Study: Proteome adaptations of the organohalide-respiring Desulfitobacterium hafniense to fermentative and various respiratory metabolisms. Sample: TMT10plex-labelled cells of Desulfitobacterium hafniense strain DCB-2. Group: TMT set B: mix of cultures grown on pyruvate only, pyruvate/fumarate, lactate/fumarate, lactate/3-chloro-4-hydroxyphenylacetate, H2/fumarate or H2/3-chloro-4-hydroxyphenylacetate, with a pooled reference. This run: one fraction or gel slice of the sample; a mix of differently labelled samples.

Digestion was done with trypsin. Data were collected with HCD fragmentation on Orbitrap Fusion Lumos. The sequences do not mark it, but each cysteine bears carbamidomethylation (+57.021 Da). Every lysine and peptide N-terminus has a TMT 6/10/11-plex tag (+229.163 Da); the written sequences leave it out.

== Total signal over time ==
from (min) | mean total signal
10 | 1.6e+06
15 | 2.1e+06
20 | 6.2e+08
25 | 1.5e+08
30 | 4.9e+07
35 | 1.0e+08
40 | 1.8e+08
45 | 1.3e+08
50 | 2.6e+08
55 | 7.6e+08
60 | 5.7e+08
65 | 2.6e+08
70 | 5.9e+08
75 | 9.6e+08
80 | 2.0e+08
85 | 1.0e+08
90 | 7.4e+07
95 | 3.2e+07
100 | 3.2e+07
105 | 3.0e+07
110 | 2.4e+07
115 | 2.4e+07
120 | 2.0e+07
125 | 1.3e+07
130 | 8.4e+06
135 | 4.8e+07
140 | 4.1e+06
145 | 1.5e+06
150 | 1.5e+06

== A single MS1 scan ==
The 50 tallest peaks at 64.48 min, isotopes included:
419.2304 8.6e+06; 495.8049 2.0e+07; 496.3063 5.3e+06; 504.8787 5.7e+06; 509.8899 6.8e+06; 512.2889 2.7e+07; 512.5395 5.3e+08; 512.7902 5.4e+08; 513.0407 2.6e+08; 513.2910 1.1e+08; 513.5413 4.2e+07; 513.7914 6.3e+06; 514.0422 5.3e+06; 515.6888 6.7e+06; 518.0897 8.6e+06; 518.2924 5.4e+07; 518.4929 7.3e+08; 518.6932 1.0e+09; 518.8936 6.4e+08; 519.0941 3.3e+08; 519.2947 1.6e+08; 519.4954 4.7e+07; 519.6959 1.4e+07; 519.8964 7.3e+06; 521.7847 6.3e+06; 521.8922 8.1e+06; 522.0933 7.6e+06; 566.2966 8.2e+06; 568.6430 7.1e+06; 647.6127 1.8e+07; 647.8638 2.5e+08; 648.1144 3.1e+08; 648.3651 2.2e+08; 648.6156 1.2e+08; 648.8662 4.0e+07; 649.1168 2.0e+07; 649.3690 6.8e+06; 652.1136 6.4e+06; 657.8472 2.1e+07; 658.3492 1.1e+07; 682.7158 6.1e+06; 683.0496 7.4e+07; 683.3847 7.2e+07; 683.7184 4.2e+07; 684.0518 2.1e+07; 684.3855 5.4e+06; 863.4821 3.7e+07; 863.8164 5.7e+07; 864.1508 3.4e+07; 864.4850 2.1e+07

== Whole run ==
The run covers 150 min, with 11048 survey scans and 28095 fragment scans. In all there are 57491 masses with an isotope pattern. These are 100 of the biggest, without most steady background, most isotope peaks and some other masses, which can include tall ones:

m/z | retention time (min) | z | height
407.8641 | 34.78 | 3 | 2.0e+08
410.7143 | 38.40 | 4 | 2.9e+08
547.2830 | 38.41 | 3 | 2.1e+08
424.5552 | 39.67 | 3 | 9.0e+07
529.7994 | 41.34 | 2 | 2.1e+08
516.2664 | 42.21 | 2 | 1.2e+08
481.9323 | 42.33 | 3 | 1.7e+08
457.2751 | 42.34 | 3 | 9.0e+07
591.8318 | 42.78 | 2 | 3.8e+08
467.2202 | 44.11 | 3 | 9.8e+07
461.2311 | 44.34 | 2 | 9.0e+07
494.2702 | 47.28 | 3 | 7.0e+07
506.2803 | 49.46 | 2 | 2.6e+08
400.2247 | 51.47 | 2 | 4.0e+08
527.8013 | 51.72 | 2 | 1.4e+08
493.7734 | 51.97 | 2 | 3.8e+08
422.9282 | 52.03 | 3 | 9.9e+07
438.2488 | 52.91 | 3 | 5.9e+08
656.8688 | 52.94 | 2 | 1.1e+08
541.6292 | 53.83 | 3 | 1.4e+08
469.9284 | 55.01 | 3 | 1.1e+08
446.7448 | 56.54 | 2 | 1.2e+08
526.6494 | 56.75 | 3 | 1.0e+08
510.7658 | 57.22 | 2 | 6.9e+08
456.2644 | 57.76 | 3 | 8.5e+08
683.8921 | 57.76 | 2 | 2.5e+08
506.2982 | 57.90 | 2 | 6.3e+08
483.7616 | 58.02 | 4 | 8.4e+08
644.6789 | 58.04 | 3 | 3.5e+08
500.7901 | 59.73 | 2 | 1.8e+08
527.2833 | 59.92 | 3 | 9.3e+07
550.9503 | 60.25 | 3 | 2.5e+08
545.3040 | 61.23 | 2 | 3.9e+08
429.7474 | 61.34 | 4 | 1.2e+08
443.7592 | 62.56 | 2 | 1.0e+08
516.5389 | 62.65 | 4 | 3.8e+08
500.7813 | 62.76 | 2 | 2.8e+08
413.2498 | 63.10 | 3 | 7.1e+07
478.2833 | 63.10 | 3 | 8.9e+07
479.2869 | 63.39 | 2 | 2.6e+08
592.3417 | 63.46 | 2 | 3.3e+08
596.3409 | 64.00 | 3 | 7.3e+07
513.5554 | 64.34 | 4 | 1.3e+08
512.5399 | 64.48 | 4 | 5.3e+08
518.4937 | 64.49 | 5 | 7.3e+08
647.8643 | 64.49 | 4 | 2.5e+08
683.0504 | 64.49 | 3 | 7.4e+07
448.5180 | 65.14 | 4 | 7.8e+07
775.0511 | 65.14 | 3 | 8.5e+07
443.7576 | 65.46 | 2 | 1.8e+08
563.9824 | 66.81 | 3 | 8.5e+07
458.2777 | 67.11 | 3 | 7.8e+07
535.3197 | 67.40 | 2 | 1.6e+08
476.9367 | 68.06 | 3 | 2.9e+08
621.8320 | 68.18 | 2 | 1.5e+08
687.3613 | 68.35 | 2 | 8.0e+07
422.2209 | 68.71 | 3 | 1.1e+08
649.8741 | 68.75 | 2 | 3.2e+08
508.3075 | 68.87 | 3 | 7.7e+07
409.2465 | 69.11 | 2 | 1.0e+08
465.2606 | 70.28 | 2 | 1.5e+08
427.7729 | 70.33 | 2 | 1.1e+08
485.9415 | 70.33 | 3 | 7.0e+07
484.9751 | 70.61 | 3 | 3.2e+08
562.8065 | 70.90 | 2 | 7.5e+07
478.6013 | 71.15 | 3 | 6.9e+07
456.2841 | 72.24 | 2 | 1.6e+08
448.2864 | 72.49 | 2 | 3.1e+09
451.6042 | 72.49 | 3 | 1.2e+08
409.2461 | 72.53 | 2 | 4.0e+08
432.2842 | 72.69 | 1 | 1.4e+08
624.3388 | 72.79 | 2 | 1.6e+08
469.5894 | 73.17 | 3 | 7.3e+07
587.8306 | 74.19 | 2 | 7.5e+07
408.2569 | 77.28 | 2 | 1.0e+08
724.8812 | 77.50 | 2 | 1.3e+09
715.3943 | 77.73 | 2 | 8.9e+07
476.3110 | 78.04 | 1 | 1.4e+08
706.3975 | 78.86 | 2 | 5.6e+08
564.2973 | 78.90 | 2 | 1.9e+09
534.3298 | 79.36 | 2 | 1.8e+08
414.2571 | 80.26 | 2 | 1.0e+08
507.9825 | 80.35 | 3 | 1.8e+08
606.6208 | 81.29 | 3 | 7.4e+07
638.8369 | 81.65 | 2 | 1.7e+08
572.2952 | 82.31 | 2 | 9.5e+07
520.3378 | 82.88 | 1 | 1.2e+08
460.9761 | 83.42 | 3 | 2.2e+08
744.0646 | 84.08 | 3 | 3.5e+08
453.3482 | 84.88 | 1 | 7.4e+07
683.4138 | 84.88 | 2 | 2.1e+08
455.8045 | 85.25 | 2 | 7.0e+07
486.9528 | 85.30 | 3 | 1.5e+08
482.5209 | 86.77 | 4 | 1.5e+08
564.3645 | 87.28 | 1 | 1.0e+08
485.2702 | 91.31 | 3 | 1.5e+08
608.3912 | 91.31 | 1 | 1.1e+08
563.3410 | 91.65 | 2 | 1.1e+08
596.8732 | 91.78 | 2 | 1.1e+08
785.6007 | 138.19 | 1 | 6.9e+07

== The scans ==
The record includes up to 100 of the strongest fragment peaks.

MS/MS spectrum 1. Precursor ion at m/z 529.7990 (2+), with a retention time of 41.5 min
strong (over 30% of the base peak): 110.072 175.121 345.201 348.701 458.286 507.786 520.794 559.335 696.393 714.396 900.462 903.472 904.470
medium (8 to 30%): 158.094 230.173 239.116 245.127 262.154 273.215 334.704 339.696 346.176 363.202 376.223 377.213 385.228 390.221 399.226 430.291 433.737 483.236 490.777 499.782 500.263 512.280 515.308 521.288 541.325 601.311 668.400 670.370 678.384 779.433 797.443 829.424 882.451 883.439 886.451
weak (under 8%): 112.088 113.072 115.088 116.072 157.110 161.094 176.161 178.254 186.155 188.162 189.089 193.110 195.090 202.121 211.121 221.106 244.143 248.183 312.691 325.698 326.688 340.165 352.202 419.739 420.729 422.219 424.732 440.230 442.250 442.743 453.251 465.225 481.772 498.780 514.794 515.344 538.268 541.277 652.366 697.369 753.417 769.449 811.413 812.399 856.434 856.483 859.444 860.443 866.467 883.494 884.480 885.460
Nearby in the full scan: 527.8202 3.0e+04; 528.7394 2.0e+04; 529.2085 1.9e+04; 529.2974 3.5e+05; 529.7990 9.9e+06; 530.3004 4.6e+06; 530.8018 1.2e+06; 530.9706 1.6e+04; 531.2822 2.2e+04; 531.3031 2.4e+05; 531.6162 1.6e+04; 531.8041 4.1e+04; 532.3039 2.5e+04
Ion assignments: y1 +R 175.121, y2 +S 262.154, y3 +T 363.202, y4 +H 500.263, y5 +T 601.311, y6 +L 714.396, b1 +D 345.201, b2 +L 458.286, b3 +T 559.335, b4 +H 696.393, b4²⁺ 348.701, b5 +T 797.443, b5²⁺ 399.226, b6 +S 884.480, b6²⁺ 442.743, y1-H2O 157.110, y1-NH3 158.094, y2-H2O 244.143, y2-NH3 245.127, y3-NH3 346.176, y4-NH3 483.236, y6-NH3 697.369, b3-H2O 541.325, b4-H2O 678.384, b4-H2O²⁺ 339.696, b5-H2O 779.433, b5-H2O²⁺ 390.221, b6-H2O 866.467, b6-H2O²⁺ 433.737, a2 430.291, a4 668.400, a5 769.449, a6 856.483, precursor-H2O²⁺ 520.794, precursor-NH3²⁺ 521.288, TS-CO internal 161.094, TS internal 189.089, TH-CO internal 211.121, TH-H2O internal 221.106, TH internal 239.116, THT internal 340.165, LTH internal 352.202, LTHT internal 453.251, immonium H 110.072, immonium R-NH3 112.088, whole tag 230.173
Ranking:
1. DLTHTSR - 99%

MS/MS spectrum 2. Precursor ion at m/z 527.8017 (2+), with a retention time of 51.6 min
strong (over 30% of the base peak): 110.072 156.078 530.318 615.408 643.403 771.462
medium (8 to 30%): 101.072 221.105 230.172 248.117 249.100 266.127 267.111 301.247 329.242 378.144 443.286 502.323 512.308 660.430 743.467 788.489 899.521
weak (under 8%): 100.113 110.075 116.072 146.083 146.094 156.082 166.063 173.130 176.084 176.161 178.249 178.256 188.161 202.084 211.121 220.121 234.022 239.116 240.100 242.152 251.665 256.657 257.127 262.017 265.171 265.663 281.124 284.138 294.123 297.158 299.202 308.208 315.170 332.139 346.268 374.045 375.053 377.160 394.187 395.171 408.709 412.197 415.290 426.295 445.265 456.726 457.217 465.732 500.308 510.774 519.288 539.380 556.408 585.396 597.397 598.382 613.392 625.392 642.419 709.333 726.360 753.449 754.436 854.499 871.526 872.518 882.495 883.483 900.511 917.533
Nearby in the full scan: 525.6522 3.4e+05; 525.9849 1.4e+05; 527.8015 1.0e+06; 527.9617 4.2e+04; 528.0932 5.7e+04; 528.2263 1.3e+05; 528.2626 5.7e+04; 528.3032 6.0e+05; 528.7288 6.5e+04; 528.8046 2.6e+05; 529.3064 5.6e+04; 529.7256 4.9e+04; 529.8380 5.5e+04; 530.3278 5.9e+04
Ion assignments: y1 +H 156.078, y2 +Q 284.138, y3 +Q 412.197, y6 +NSI 726.360, b1 +V 329.242, b2 +N 443.286, b3 +S 530.318, b4 +I 643.403, b5 +Q 771.462, b6 +Q 899.521, y2-H2O 266.127, y2-NH3 267.111, y3-H2O 394.187, y3-NH3 395.171, y6-NH3 709.333, b3-H2O 512.308, b4-H2O 625.392, b5-H2O 753.449, b5-NH3 754.436, b6-NH3 882.495, a1 301.247, a2 415.290, a3 502.323, a4 615.408, a5 743.467, a6 871.526, precursor-NH3²⁺ 519.288, NS internal 202.084, IQ internal 242.152, QQ internal 257.127, NSI-H2O internal 297.158, NSI internal 315.170, immonium Q 101.072, immonium H 110.072, whole tag 230.172
Ranking:
1. VNSIQQH - 99%

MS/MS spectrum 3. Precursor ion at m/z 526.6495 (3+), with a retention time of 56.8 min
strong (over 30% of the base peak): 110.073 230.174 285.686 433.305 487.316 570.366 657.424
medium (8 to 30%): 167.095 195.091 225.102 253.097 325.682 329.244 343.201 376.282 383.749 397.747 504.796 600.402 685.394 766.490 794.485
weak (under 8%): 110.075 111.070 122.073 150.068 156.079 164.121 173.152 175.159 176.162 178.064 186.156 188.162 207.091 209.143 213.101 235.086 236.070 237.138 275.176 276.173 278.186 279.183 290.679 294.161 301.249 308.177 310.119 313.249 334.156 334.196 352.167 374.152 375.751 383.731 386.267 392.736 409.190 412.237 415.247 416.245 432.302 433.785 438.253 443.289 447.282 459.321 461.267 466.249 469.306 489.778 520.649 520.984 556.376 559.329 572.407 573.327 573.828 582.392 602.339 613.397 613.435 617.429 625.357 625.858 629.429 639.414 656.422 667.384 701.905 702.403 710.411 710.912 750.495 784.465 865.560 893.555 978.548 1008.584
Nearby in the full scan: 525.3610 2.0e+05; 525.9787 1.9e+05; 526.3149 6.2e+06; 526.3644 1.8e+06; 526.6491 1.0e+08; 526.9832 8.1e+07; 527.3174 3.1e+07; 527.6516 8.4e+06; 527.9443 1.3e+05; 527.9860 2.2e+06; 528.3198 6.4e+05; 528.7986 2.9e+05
Ion assignments: y1 +K 376.282, y2 +G 433.305, y3 +H 570.366, y3²⁺ 285.686, y4 +D 685.394, y4²⁺ 343.201, y5 +V 784.465, y5²⁺ 392.736, y6²⁺ +H 461.267, y7 +G 978.548, y7²⁺ 489.778, y10²⁺ +GTI 625.357, b1 +V 329.244, b2 +G 386.267, b3 +T 487.316, b4 +I 600.402, b5 +G 657.424, b6 +H 794.485, b6²⁺ 397.747, b7 +V 893.555, b7²⁺ 447.282, b8 +D 1008.584, b8²⁺ 504.796, b9²⁺ +H 573.327, y4-H2O 667.384, y4-H2O²⁺ 334.196, y5-H2O²⁺ 383.731, b3-H2O 469.306, b4-H2O 582.392, b5-H2O 639.414, a1 301.249, a3 459.321, a4 572.407, a5 629.429, a6 766.490, a7 865.560, precursor-H2O³⁺ 520.649, GH-CO internal 167.095, GH internal 195.091, HV-CO internal 209.143, DH-CO internal 225.102, HV internal 237.138, DH internal 253.097, GHV internal 294.161, IGH internal 308.177, DHG internal 310.119, HVD internal 352.167, GHVD internal 409.190, immonium H 110.073, whole tag 230.174, b9²⁺+i 573.828
Ranking:
1. VGTIGHVDHGK - 99%

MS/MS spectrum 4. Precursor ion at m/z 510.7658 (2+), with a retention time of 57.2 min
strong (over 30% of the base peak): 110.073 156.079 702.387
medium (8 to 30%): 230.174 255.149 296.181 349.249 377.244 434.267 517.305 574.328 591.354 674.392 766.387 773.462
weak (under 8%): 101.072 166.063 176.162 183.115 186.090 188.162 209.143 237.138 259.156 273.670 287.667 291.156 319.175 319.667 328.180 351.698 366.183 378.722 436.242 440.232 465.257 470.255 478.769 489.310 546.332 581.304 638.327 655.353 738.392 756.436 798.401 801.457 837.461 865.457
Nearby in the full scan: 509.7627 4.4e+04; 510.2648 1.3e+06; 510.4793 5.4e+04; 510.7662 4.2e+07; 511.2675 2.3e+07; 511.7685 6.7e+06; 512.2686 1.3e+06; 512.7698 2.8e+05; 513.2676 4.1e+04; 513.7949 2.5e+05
Ion assignments: y1 +H 156.079, y2 +V 255.149, y4 +GQ 440.232, b1 +F 377.244, b2 +G 434.267, b3 +M[Oxidation] 581.304, b4 +G 638.327, b5 +Q 766.387, b6 +V 865.457, y2-H2O 237.138, y3-NH3 366.183, b3-CH4SO 517.305, b4-CH4SO 574.328, b5-CH4SO 702.387, b6-CH4SO 801.457, a1 349.249, a5 738.392, a6 837.461, precursor-CH4SO²⁺ 478.769, GQ internal 186.090, immonium Q 101.072, immonium H 110.073, whole tag 230.174
Ranking:
1. FGM[Oxidation]GQVH - 99%

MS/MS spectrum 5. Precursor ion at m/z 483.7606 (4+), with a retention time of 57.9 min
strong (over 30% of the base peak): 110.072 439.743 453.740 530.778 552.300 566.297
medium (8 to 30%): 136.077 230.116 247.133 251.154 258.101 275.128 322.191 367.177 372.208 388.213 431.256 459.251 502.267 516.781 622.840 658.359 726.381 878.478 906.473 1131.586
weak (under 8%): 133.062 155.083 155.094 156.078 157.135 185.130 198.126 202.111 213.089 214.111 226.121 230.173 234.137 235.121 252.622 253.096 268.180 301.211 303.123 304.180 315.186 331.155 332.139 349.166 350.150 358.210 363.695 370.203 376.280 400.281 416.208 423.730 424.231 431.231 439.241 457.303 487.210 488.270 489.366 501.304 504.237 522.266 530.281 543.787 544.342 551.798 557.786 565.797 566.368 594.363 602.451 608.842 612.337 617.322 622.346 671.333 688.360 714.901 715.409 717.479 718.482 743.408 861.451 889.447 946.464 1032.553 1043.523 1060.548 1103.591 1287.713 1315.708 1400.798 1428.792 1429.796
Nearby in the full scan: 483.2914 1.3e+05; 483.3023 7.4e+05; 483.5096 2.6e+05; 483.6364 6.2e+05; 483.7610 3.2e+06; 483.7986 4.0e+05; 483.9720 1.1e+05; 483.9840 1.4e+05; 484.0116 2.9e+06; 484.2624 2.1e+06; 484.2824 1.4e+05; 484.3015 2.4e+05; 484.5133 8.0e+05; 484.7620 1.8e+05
Ion assignments: y1 +N 133.062, y2 +P 230.116, y3 +H 367.177, y4 +H 504.237, y4²⁺ 252.622, y5 +I 617.322, y6 +A 688.360, b2 +RD 501.304, b2²⁺ 251.154, b3²⁺ +Q 315.186, b4 +N 743.408, b4²⁺ 372.208, b5 +Y 906.473, b5²⁺ 453.740, b6²⁺ +P 502.267, b7 +G 1060.548, b7²⁺ 530.778, b8 +A 1131.586, b8²⁺ 566.297, b9²⁺ +I 622.840, b10 +A 1315.708, b10²⁺ 658.359, b11 +I 1428.792, b11²⁺ 714.901, y2-NH3 213.089, y3-H2O 349.166, y3-NH3 350.150, y4-NH3 487.210, y6-NH3 671.333, b3-NH3 612.337, b4-NH3 726.381, b4-NH3²⁺ 363.695, b5-NH3 889.447, b7-NH3 1043.523, b7-NH3²⁺ 522.266, b8-NH3²⁺ 557.786, a4 715.409, a5 878.478, a7 1032.553, a8 1103.591, a10 1287.713, a11 1400.798, PG internal 155.083, AI-CO internal 157.135, AI internal 185.130, PGA internal 226.121, HP internal 235.121, HH-CO internal 247.133, HH internal 275.128, AIH internal 322.191, IHH internal 388.213, AIHH internal 459.251, immonium H 110.072, immonium Y 136.077, whole tag 230.173, b11+i 1429.796
Ranking:
1. RDQNYPGAIAIHHPN - 99%

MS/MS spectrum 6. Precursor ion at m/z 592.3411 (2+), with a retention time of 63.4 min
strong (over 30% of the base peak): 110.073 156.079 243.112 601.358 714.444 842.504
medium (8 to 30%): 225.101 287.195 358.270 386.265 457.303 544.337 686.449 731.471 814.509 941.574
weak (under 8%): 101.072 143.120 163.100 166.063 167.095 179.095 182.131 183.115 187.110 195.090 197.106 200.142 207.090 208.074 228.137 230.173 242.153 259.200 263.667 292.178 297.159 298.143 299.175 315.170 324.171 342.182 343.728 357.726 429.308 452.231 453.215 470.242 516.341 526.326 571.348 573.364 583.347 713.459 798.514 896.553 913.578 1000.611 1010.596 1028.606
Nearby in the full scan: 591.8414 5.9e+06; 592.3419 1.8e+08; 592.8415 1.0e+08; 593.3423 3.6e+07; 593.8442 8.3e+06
Ion assignments: y1 +H 156.079, y2 +S 243.112, y3 +V 342.182, y4 +Q 470.242, b1 +G 287.195, b2 +V 386.265, b3 +A 457.303, b4 +S 544.337, b5 +G 601.358, b6 +I 714.444, b7 +Q 842.504, b8 +V 941.574, b9 +S 1028.606, y2-H2O 225.101, y3-H2O 324.171, y4-H2O 452.231, y4-NH3 453.215, b4-H2O 526.326, b5-H2O 583.347, b9-H2O 1010.596, a1 259.200, a2 358.270, a3 429.308, a4 516.341, a5 573.364, a6 686.449, a7 814.509, a8 913.578, a9 1000.611, VS internal 187.110, QV-CO internal 200.142, QV internal 228.137, IQ internal 242.153, QVS-H2O internal 297.159, GIQ internal 299.175, QVS internal 315.170, immonium Q 101.072, immonium H 110.073, whole tag 230.173
Ranking:
1. GVASGIQVSH - 99%

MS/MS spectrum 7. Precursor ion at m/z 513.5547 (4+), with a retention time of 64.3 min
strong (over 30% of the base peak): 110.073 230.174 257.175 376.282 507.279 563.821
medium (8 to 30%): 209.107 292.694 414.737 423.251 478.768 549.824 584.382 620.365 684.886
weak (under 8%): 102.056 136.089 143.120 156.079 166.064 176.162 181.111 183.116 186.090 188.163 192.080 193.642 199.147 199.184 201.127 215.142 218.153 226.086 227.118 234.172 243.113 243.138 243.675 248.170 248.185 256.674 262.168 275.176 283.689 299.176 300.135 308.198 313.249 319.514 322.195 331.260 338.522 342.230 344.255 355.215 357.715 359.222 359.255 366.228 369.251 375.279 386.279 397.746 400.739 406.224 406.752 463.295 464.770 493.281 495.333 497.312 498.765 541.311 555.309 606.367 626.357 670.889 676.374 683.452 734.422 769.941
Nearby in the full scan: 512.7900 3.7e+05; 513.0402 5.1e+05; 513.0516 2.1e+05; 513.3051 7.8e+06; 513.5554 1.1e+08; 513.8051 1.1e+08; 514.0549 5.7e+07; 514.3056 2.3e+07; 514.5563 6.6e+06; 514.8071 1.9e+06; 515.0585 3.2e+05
Ion assignments: y1 +K 376.282, y2²⁺ +H 257.175, y3 +A 584.382, y3²⁺ 292.694, y4 +V 683.452, y4²⁺ 342.230, y5²⁺ +E 406.752, y6²⁺ +I 463.295, b1 +R 386.279, b1²⁺ 193.642, b3²⁺ +QE 322.195, b4²⁺ +A 357.715, b5²⁺ +N 414.737, b6²⁺ +Q 478.768, b7²⁺ +G 507.279, b8²⁺ +L 563.821, b9²⁺ +I 620.365, b10²⁺ +E 684.886, b11²⁺ +V 734.422, b12²⁺ +A 769.941, y1-NH3 359.255, y2-H2O 495.333, y5-H2O²⁺ 397.746, b2-NH3 497.312, b3-NH3 626.357, b5-NH3²⁺ 406.224, b7-NH3²⁺ 498.765, b8-NH3²⁺ 555.309, b10-NH3²⁺ 676.374, AH-CO internal 181.111, AN internal 186.090, AH internal 209.107, IE-CO internal 215.142, NQ internal 243.113, IE internal 243.138, QGL internal 299.176, NQG internal 300.135, immonium E 102.056, immonium H 110.073, whole tag 230.174
Ranking:
1. RQEANQGLIEVAHK - 99%

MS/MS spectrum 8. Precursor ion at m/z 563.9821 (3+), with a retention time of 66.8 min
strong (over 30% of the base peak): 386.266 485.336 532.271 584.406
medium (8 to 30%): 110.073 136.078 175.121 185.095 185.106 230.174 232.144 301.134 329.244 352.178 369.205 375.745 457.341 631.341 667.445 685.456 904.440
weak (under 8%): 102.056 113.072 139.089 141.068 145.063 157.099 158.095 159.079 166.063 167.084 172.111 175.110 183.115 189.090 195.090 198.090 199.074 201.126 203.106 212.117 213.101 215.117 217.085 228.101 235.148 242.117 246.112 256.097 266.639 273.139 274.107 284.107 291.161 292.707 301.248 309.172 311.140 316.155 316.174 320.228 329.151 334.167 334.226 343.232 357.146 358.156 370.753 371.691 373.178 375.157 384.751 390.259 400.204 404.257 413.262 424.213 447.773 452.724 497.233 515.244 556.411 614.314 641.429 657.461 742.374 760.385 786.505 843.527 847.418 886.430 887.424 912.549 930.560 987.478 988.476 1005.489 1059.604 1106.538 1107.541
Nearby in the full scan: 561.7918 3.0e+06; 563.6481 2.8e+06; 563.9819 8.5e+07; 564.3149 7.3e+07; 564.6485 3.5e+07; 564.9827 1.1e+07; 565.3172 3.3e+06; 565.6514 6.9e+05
Ion assignments: y1 +R 175.121, y2 +G 232.144, y3 +H 369.205, y3²⁺ 185.106, y4 +Y 532.271, y4²⁺ 266.639, y5 +V 631.341, y5²⁺ 316.174, y6 +E 760.385, y7 +S 847.418, y7²⁺ 424.213, y8 +G 904.440, y8²⁺ 452.724, y9 +T 1005.489, y10 +T 1106.538, b1 +V 329.244, b2 +G 386.266, b3 +V 485.336, b4 +V 584.406, b5 +T 685.456, b6 +T 786.505, b7 +G 843.527, b8 +S 930.560, b9 +E 1059.604, y1-NH3 158.095, y2-NH3 215.117, y3-NH3 352.178, y4-NH3 515.244, y5-NH3 614.314, y6-H2O 742.374, y6-H2O²⁺ 371.691, y8-H2O 886.430, y9-H2O 987.478, b5-H2O 667.445, b8-H2O 912.549, a1 301.248, a3 457.341, a4 556.411, a5 657.461, TG-H2O internal 141.068, GS internal 145.063, GV internal 157.099, TG internal 159.079, TT-CO internal 175.110, VT-H2O internal 183.115, TT-H2O internal 185.095, SE-CO internal 189.090, HG internal 195.090, SE-H2O internal 199.074, VT internal 201.126, TT internal 203.106, SE internal 217.085, TGS-H2O internal 228.101, TGS internal 246.112, GSE-H2O internal 256.097, YH-CO internal 273.139, GSE internal 274.107, YH internal 301.134, SEV internal 316.155, YHG internal 358.156, GSEV internal 373.178, TGSE internal 375.157, VYH internal 400.204, immonium E 102.056, immonium H 110.073, immonium Y 136.078, whole tag 230.174, y9-H2O+i 988.476, y10+i 1107.541
Ranking:
1. VGVVTTGSEVYHGR - 99%

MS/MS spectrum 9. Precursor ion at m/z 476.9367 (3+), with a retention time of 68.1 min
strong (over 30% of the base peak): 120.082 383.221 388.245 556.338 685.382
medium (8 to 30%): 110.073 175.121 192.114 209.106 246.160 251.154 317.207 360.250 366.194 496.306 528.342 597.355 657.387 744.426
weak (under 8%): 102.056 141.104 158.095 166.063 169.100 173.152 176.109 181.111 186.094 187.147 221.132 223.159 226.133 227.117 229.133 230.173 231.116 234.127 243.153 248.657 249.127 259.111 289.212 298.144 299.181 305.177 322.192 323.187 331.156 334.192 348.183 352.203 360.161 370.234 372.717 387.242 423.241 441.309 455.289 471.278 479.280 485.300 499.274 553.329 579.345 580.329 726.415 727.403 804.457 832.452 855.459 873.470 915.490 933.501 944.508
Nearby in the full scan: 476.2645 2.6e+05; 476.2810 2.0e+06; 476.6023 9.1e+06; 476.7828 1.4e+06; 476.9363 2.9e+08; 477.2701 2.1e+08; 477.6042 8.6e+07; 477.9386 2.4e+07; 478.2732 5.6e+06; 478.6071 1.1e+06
Ion assignments: y1 +R 175.121, y2 +A 246.160, y3 +H 383.221, y3²⁺ 192.114, y4 +L 496.306, y4²⁺ 248.657, y5 +T 597.355, y5²⁺ 299.181, y6 +F 744.426, y6²⁺ 372.717, y7 +E 873.470, y8 +A 944.508, b1 +S 317.207, b2 +A 388.245, b3 +P 485.300, b4 +A 556.338, b5 +E 685.382, b6 +F 832.452, b7 +T 933.501, y1-NH3 158.095, y2-NH3 229.133, y3-NH3 366.194, y4-NH3 479.280, y5-H2O 579.345, y5-NH3 580.329, y6-H2O 726.415, y6-NH3 727.403, y7-H2O 855.459, b2-H2O 370.234, b7-H2O 915.490, a1 289.212, a2 360.250, a4 528.342, a5 657.387, a6 804.457, AP-CO internal 141.104, AP internal 169.100, HA-CO internal 181.111, HA internal 209.106, FT-CO internal 221.132, LH-CO internal 223.159, FT-H2O internal 231.116, FT internal 249.127, LH internal 251.154, PAE internal 298.144, LHA internal 322.192, TLH-H2O internal 334.192, TLH internal 352.203, TLHA internal 423.241, FTLH internal 499.274, immonium E 102.056, immonium H 110.073, immonium F 120.082, whole tag 230.173
Ranking:
1. SAPAEFTLHAR - 99%

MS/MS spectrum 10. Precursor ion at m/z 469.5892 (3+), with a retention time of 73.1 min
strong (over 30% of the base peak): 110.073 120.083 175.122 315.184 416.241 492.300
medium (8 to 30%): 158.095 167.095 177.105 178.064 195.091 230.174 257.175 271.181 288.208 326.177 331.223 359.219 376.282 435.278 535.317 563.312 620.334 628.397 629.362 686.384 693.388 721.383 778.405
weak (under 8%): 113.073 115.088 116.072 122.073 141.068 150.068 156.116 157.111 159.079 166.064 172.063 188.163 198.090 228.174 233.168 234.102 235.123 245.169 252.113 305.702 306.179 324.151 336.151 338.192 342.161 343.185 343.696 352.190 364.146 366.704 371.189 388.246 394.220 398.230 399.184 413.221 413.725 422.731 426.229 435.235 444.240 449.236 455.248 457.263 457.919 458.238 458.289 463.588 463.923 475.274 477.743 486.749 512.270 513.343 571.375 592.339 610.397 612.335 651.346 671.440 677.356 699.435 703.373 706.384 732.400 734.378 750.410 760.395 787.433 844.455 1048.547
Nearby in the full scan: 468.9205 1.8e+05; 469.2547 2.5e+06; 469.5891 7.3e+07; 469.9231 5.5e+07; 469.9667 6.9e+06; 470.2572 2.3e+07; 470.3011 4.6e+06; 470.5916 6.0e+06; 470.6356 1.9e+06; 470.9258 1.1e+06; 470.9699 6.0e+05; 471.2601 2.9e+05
Ion assignments: y1 +R 175.122, y2 +L 288.208, y3 +F 435.278, y4 +G 492.300, y5 +H 629.362, y5²⁺ 315.184, y6 +G 686.384, y6²⁺ 343.696, y7 +T 787.433, y7²⁺ 394.220, y8 +G 844.455, y8²⁺ 422.731, y10 +GF 1048.547, b1 +E 359.219, b2 +G 416.241, b3 +F 563.312, b4 +G 620.334, b5 +T 721.383, b6 +G 778.405, b7²⁺ +H 458.238, b8²⁺ +G 486.749, y1-H2O 157.111, y1-NH3 158.095, y2-NH3 271.181, y4-NH3 475.274, y5-NH3 612.335, y8-H2O²⁺ 413.725, b2-H2O 398.230, b5-H2O 703.373, b6-H2O 760.395, b7-H2O²⁺ 449.236, b8-H2O²⁺ 477.743, a1 331.223, a2 388.246, a3 535.317, a4 592.339, a5 693.388, a6 750.410, precursor-H2O³⁺ 463.588, GT-H2O internal 141.068, GT internal 159.079, GH-CO internal 167.095, GH internal 195.091, GHG internal 252.113, HGF internal 342.161, GHGF internal 399.184, HGFL internal 455.248, immonium H 110.073, immonium F 120.083, whole tag 230.174
Ranking:
1. EGFGTGHGFLR - 99%

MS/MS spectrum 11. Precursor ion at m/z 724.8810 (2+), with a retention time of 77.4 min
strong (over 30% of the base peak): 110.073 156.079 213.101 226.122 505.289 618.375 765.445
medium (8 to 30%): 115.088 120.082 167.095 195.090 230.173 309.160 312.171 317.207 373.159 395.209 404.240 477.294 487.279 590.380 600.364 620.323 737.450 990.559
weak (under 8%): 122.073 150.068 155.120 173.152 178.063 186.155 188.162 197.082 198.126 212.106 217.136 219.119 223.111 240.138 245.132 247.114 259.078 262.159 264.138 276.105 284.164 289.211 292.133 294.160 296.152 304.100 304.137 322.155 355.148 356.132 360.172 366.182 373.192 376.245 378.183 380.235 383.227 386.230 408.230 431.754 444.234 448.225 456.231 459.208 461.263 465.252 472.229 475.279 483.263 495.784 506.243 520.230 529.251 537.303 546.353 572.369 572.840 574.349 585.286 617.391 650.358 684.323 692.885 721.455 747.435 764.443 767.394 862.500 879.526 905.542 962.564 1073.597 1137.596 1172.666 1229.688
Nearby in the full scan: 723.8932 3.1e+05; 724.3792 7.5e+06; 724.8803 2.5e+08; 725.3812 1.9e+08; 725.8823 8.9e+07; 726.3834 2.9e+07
Ion assignments: y1 +H 156.079, y2 +G 213.101, y3 +V 312.171, y4 +M[Oxidation] 459.208, y6 +PQ 684.323, b1 +S 317.207, b2 +S 404.240, b3 +T 505.289, b4 +I 618.375, b5 +F 765.445, b6 +P 862.500, b7 +Q 990.559, b8 +M[Oxidation] 1137.596, y2-H2O 195.090, y3-H2O 294.160, y4-CH4SO 395.209, y6-CH4SO 620.323, y7-CH4SO 767.394, b2-H2O 386.230, b3-H2O 487.279, b4-H2O 600.364, b5-H2O 747.435, b8-CH4SO 1073.597, b9-CH4SO 1172.666, b10-CH4SO 1229.688, a1 289.211, a2 376.245, a3 477.294, a4 590.380, a5 737.450, a7 962.564, precursor-CH4SO²⁺ 692.885, PQ-CO internal 198.126, FP-CO internal 217.136, M[Oxidation]V-CO internal 219.119, PQ internal 226.122, FP internal 245.132, M[Oxidation]V internal 247.114, QM[Oxidation] internal 276.105, M[Oxidation]VG internal 304.137, PQM[Oxidation] internal 373.159, FPQ internal 373.192, PQM[Oxidation]V internal 472.229, FPQM[Oxidation] internal 520.230, PQM[Oxidation]VG internal 529.251, immonium H 110.073, immonium F 120.082, whole tag 230.173
Ranking:
1. SSTIFPQM[Oxidation]VGH - 99%

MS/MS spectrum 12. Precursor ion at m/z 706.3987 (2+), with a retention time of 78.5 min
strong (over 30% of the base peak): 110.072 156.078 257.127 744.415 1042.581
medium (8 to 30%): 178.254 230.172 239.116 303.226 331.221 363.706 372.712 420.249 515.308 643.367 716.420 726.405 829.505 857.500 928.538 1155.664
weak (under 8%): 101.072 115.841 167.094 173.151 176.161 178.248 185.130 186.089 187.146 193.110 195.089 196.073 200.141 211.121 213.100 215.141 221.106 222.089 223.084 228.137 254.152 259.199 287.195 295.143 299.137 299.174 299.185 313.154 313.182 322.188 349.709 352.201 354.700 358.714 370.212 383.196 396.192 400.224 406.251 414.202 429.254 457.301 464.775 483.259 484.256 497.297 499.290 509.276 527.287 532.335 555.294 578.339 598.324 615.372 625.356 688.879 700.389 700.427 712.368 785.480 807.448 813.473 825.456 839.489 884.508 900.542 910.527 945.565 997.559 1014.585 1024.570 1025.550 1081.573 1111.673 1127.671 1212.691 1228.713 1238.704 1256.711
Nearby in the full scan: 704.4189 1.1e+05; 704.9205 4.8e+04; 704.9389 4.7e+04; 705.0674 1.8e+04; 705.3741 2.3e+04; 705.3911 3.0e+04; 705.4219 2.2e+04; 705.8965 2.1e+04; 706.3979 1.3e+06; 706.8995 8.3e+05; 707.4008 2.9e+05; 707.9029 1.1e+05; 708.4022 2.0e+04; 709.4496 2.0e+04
Ion assignments: y1 +H 156.078, y2 +T 257.127, y3 +L 370.212, y4 +N 484.256, y5 +A 555.294, y10 1081.573, b1 +T 331.221, b3 +PS 515.308, b4 +Q 643.367, b5 +T 744.415, b6 +L 857.500, b7 +A 928.538, b8 +N 1042.581, b9 +L 1155.664, b10 +T 1256.711, y2-H2O 239.116, y3-H2O 352.201, b3-H2O 497.297, b4-H2O 625.356, b5-H2O 726.405, b6-H2O 839.489, b7-H2O 910.527, b8-H2O 1024.570, b8-NH3 1025.550, b10-H2O 1238.704, a1 303.226, a4 615.372, a5 716.420, a6 829.505, a7 900.542, a8 1014.585, a9 1127.671, a10 1228.713, LA internal 185.130, AN internal 186.089, TL-CO internal 187.146, NL-CO internal 200.141, TL internal 215.141, NL internal 228.137, PSQ-H2O internal 295.143, LAN internal 299.174, PSQ internal 313.154, TLAN internal 400.224, PSQT internal 414.202, PSQTL internal 527.287, PSQTLA internal 598.324, immonium Q 101.072, immonium H 110.072, whole tag 230.172
Ranking:
1. TPSQTLANLTH - 99%

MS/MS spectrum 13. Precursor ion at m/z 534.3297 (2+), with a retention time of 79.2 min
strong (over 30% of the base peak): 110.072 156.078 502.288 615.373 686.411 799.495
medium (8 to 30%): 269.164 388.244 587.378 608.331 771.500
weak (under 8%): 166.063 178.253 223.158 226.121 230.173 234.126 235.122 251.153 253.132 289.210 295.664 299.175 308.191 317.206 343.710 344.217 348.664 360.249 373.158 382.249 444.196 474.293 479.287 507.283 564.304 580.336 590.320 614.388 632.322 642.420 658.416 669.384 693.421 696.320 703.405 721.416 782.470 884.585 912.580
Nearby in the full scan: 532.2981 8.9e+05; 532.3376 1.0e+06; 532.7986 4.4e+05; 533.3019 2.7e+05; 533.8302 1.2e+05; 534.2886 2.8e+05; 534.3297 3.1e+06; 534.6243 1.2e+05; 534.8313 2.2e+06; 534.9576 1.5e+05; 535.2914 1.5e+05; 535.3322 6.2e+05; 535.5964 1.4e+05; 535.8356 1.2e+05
Ion assignments: y1 +H 156.078, y2 +L 269.164, y3 +L 382.249, b1 +S 317.206, b2 +A 388.244, b3 +N 502.288, b4 +I 615.373, b5 +A 686.411, b6 +L 799.495, b7 +L 912.580, y2-H2O 251.153, b5-NH3 669.384, b6-NH3 782.470, a1 289.210, a2 360.249, a3 474.293, a4 587.378, a5 658.416, a6 771.500, a7 884.585, ANI internal 299.175, immonium H 110.072, whole tag 230.173
Ranking:
1. SANIALLH - 99%

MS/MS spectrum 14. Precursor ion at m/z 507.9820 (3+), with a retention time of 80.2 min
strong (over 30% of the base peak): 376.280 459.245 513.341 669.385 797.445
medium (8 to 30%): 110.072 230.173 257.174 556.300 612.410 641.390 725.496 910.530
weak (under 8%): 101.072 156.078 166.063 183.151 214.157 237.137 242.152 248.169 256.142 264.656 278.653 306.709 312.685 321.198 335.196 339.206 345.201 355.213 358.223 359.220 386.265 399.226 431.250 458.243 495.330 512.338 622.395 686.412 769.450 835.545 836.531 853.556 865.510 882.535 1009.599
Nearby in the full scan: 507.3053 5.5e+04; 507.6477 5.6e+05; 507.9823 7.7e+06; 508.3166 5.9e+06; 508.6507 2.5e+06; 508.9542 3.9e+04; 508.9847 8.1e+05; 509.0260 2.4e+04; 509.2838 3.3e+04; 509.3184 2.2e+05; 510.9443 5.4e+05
Ion assignments: y1 +K 376.280, y2 +H 513.341, y2²⁺ 257.174, y3 +V 612.410, y3²⁺ 306.709, y4 +I 725.496, y5 +Q 853.556, b1 +D 345.201, b2 +N 459.245, b3 +P 556.300, b4 +L 669.385, b5 +Q 797.445, b6 +I 910.530, b7 +V 1009.599, y2-H2O 495.330, y5-NH3 836.531, a2 431.250, a4 641.390, a5 769.450, a6 882.535, LQ-CO internal 214.157, VH internal 237.137, LQ internal 242.152, PLQ internal 339.206, immonium Q 101.072, immonium H 110.072, whole tag 230.173
Ranking:
1. DNPLQIVHK - 99%

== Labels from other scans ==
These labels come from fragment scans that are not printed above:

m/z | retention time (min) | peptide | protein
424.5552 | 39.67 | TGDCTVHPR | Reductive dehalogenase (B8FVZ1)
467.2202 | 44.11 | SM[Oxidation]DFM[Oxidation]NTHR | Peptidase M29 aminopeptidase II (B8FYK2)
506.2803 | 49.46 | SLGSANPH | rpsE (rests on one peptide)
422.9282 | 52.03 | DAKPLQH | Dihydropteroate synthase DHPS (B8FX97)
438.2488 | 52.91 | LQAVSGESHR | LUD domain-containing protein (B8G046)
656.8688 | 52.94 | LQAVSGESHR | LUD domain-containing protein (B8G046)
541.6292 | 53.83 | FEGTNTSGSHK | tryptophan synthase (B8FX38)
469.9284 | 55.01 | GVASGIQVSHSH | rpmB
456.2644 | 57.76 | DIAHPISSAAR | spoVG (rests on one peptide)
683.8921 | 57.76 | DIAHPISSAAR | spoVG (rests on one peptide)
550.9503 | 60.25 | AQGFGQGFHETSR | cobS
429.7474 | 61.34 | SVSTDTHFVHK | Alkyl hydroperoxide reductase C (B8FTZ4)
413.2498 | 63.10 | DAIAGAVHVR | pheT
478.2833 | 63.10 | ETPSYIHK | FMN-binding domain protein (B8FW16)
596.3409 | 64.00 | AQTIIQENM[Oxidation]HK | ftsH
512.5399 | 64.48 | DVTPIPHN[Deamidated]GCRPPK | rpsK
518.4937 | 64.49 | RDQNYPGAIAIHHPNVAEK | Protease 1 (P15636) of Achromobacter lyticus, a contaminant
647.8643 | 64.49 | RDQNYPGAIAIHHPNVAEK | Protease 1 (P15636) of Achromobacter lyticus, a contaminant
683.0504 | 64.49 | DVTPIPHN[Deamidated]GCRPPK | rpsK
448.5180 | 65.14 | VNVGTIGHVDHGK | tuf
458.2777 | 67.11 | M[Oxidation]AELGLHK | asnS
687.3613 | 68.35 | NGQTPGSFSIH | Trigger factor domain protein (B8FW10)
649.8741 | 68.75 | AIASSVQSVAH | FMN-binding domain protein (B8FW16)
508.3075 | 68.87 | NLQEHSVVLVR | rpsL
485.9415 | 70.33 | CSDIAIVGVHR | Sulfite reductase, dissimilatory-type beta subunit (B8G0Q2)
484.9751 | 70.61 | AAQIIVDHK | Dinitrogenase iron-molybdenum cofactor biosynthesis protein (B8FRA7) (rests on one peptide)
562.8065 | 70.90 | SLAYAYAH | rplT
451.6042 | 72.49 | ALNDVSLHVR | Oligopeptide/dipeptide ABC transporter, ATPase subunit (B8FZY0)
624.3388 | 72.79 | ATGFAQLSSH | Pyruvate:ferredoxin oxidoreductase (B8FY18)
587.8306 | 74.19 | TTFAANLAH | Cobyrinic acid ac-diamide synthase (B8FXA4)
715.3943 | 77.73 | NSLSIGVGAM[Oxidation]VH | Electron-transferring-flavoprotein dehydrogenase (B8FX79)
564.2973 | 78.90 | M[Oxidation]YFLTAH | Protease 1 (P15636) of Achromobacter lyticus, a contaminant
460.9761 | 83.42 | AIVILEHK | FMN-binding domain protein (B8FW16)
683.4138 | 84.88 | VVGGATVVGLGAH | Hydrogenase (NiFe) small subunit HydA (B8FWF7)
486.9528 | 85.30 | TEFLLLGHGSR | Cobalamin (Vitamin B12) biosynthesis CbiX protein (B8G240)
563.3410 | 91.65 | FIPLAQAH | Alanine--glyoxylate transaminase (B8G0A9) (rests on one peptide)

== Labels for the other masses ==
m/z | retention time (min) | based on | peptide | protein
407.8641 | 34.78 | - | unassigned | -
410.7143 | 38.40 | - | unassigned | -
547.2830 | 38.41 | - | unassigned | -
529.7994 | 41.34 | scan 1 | DLTHTSR | Carbon monoxide dehydrogenase (B8FXA3)
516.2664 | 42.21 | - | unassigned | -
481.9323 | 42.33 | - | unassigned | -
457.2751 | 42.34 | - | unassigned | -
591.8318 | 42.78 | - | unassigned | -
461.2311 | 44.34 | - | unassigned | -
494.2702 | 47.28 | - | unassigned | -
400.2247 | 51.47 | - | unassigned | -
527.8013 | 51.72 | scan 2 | VNSIQQH | Peptidoglycan-binding LysM (B8FSU3)
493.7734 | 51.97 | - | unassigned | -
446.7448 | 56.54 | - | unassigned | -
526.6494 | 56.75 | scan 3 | VGTIGHVDHGK | tuf
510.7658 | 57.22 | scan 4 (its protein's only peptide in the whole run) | FGM[Oxidation]GQVH | Uroporphyrinogen decarboxylase (URO-D) domain-containing protein (B8FVZ9) (rests on one peptide)
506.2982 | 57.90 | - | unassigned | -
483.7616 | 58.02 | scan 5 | RDQNYPGAIAIHHPN | Protease 1 (P15636) of Achromobacter lyticus, a contaminant
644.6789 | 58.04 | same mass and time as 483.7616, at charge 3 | RDQNYPGAIAIHHPN | Protease 1 (P15636) of Achromobacter lyticus, a contaminant
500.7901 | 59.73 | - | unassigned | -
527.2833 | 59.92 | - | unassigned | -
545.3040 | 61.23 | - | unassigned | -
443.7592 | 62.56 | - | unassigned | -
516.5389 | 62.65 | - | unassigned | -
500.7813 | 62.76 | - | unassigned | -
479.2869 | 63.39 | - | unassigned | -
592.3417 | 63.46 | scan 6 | GVASGIQVSH | rpmB
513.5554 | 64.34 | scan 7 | RQEANQGLIEVAHK | Cobalamin (Vitamin B12) biosynthesis CbiX protein (B8G240)
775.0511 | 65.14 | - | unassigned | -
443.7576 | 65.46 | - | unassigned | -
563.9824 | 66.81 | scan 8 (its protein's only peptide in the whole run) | VGVVTTGSEVYHGR | Molybdopterin molybdenumtransferase (B8FWH4) (rests on one peptide)
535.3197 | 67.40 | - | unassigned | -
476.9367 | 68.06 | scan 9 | SAPAEFTLHAR | mtgB
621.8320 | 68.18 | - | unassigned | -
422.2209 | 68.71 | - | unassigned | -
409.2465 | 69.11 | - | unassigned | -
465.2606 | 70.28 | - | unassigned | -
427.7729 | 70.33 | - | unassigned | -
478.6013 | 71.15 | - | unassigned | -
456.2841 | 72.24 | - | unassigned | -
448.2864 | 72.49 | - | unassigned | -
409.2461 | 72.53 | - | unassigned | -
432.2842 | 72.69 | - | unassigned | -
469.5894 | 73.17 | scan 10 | EGFGTGHGFLR | Anaerobic ribonucleoside-triphosphate reductase (B8G1P5)
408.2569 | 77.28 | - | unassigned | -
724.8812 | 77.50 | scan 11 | SSTIFPQM[Oxidation]VGH | rpsS
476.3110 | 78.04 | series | probably an ethoxylated polymer, in a series with steps of C2H4O | -
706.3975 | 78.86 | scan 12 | TPSQTLANLTH | CO dehydrogenase/acetyl-CoA synthase delta subunit, TIM barrel (B8FXA1)
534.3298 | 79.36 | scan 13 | SANIALLH | rplB
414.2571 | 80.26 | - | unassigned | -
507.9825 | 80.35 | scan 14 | DNPLQIVHK | Beta-lactamase domain protein (B8G130)
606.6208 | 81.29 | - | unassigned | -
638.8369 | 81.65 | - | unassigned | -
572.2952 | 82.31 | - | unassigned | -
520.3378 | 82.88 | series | probably an ethoxylated polymer, in a series with steps of C2H4O | -
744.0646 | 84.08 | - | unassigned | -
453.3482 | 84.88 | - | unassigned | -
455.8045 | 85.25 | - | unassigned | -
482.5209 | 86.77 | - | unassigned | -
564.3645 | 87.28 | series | probably an ethoxylated polymer, in a series with steps of C2H4O | -
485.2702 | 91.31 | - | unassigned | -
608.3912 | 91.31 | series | probably an ethoxylated polymer, in a series with steps of C2H4O | -
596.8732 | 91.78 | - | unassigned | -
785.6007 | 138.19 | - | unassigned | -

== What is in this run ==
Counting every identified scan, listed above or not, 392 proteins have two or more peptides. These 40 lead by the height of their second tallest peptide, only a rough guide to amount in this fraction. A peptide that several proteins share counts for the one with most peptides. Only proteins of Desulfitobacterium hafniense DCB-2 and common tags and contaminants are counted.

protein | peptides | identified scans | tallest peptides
Protease 1 (P15636, Achromobacter lyticus), a common contaminant | 25 | 62 | 1.9e+09 8.4e+08 7.3e+08
FMN-binding domain protein (Dhaf_0738, B8FW16) | 4 | 8 | 3.2e+08 2.2e+08 8.9e+07
Cobalamin (Vitamin B12) biosynthesis CbiX protein (Dhaf_1302, B8G240) | 3 | 7 | 1.5e+08 1.3e+08 9.5e+05
Large ribosomal subunit protein bL28 (rpmB, B8FS67) | 5 | 7 | 3.3e+08 1.1e+08 2.2e+07
Elongation factor Tu (tuf, B8G1W4) | 13 | 18 | 1.0e+08 7.8e+07 2.0e+07
Nicotinate-nucleotide--dimethylbenzimidazole phosphoribosyltransferase (cobT, B8G2F3) | 10 | 22 | 5.0e+07 4.6e+07 4.4e+07
Small ribosomal subunit protein uS4 (rpsD, B8G1Z3) | 6 | 8 | 5.1e+07 4.2e+07 3.5e+07
Alanine--tRNA ligase (alaS, B8FQC2) | 6 | 7 | 3.4e+07 2.7e+07 1.2e+06
Pyruvate:ferredoxin oxidoreductase (Dhaf_0054, B8FY18) | 12 | 15 | 1.6e+08 2.5e+07 1.5e+07
Extracellular solute-binding protein family 5 (Dhaf_3016, B8FZX8) | 7 | 12 | 4.4e+07 2.5e+07 5.9e+06
Peptide chain release factor 2 (prfB, B8FYY9) | 2 | 2 | 3.3e+07 2.5e+07
Threonine--tRNA ligase (thrS, B8FZH0) | 2 | 6 | 6.2e+07 2.4e+07
Urocanate reductase (Dhaf_4309, B8FUP4) | 12 | 16 | 3.7e+07 2.3e+07 9.5e+06
Small ribosomal subunit protein uS19 (rpsS, B8G1X0) | 8 | 16 | 1.3e+09 2.3e+07 1.6e+07
DNA-directed RNA polymerase subunit beta' (rpoC, Q250N9) | 5 | 6 | 3.3e+07 2.3e+07 7.7e+06
Citrate synthase (Dhaf_0903, B8FY79) | 3 | 5 | 3.8e+07 2.2e+07 1.1e+06
DNA-directed RNA polymerase subunit beta (rpoB, B8G1V8) | 6 | 13 | 4.3e+07 2.0e+07 1.3e+07
cysteine synthase (Dhaf_1149, B8G0Z3) | 6 | 8 | 2.2e+07 1.9e+07 2.6e+06
Carbon monoxide dehydrogenase (Dhaf_2798, B8FXA3) | 16 | 35 | 2.1e+08 1.8e+07 1.2e+07
Nitrate reductase (napA, B8G227) | 6 | 10 | 1.8e+07 1.7e+07 4.5e+06
Argininosuccinate lyase (argH, B8FWX3) | 3 | 4 | 3.9e+07 1.5e+07 9.5e+05
Putative cell wall binding repeat 2-containing protein (Dhaf_4483, B8FWI6) | 24 | 35 | 3.6e+07 1.4e+07 4.6e+06
Peptidoglycan-binding LysM (Dhaf_2242, B8FSR2) | 8 | 12 | 2.5e+07 1.4e+07 6.5e+05
Reductive dehalogenase (Dhaf_0713, B8FVZ1) | 2 | 4 | 9.0e+07 1.4e+07
Peptidase M29 aminopeptidase II (Dhaf_2902, B8FYK2) | 2 | 5 | 9.8e+07 1.3e+07
Large ribosomal subunit protein bL35 (rpmI, B8FZK1) | 2 | 4 | 1.5e+07 1.3e+07
Formate dehydrogenase, alpha subunit (Dhaf_1398, B8FNS9) | 5 | 12 | 2.6e+07 1.1e+07 1.9e+06
Polynucleotide adenylyltransferase region (Dhaf_3428, B8FPL4) | 4 | 7 | 1.3e+07 1.1e+07 3.6e+06
Uncharacterized protein (Dhaf_4042, B8FT36) | 2 | 4 | 1.1e+07 1.1e+07
LUD domain-containing protein (Dhaf_3084, B8G046) | 7 | 10 | 5.9e+08 1.0e+07 8.5e+05
Arginine--tRNA ligase (argS, B8FZ89) | 3 | 6 | 1.2e+07 1.0e+07 2.0e+06
Pyruvate, phosphate dikinase (Dhaf_4251, B8FUI7) | 3 | 4 | 1.6e+07 1.0e+07 1.6e+06
4Fe-4S ferredoxin (Dhaf_0249, B8G0P8) | 4 | 8 | 1.1e+07 9.3e+06 9.0e+05
DNA polymerase I (polA, B8FU82) | 3 | 5 | 1.7e+07 9.0e+06 1.5e+05
Large ribosomal subunit assembly factor BipA (bipA, B8FWE0) | 3 | 4 | 1.2e+07 8.3e+06 9.1e+05
Sulfite reductase, dissimilatory-type beta subunit (Dhaf_0253, B8G0Q2) | 13 | 17 | 7.0e+07 7.5e+06 2.1e+06
60 kDa chaperonin (Dhaf_0716, B8FVZ4) | 4 | 5 | 2.7e+07 7.3e+06 1.5e+06
Peptidoglycan-binding LysM (Dhaf_2273, B8FSU3) | 2 | 2 | 1.4e+08 7.3e+06
Large ribosomal subunit protein bL20 (rplT, B8FZK2) | 2 | 2 | 7.5e+07 6.9e+06
CO dehydrogenase/acetyl-CoA synthase delta subunit, TIM barrel (Dhaf_2796, B8FXA1) | 4 | 9 | 5.6e+08 6.7e+06 8.5e+05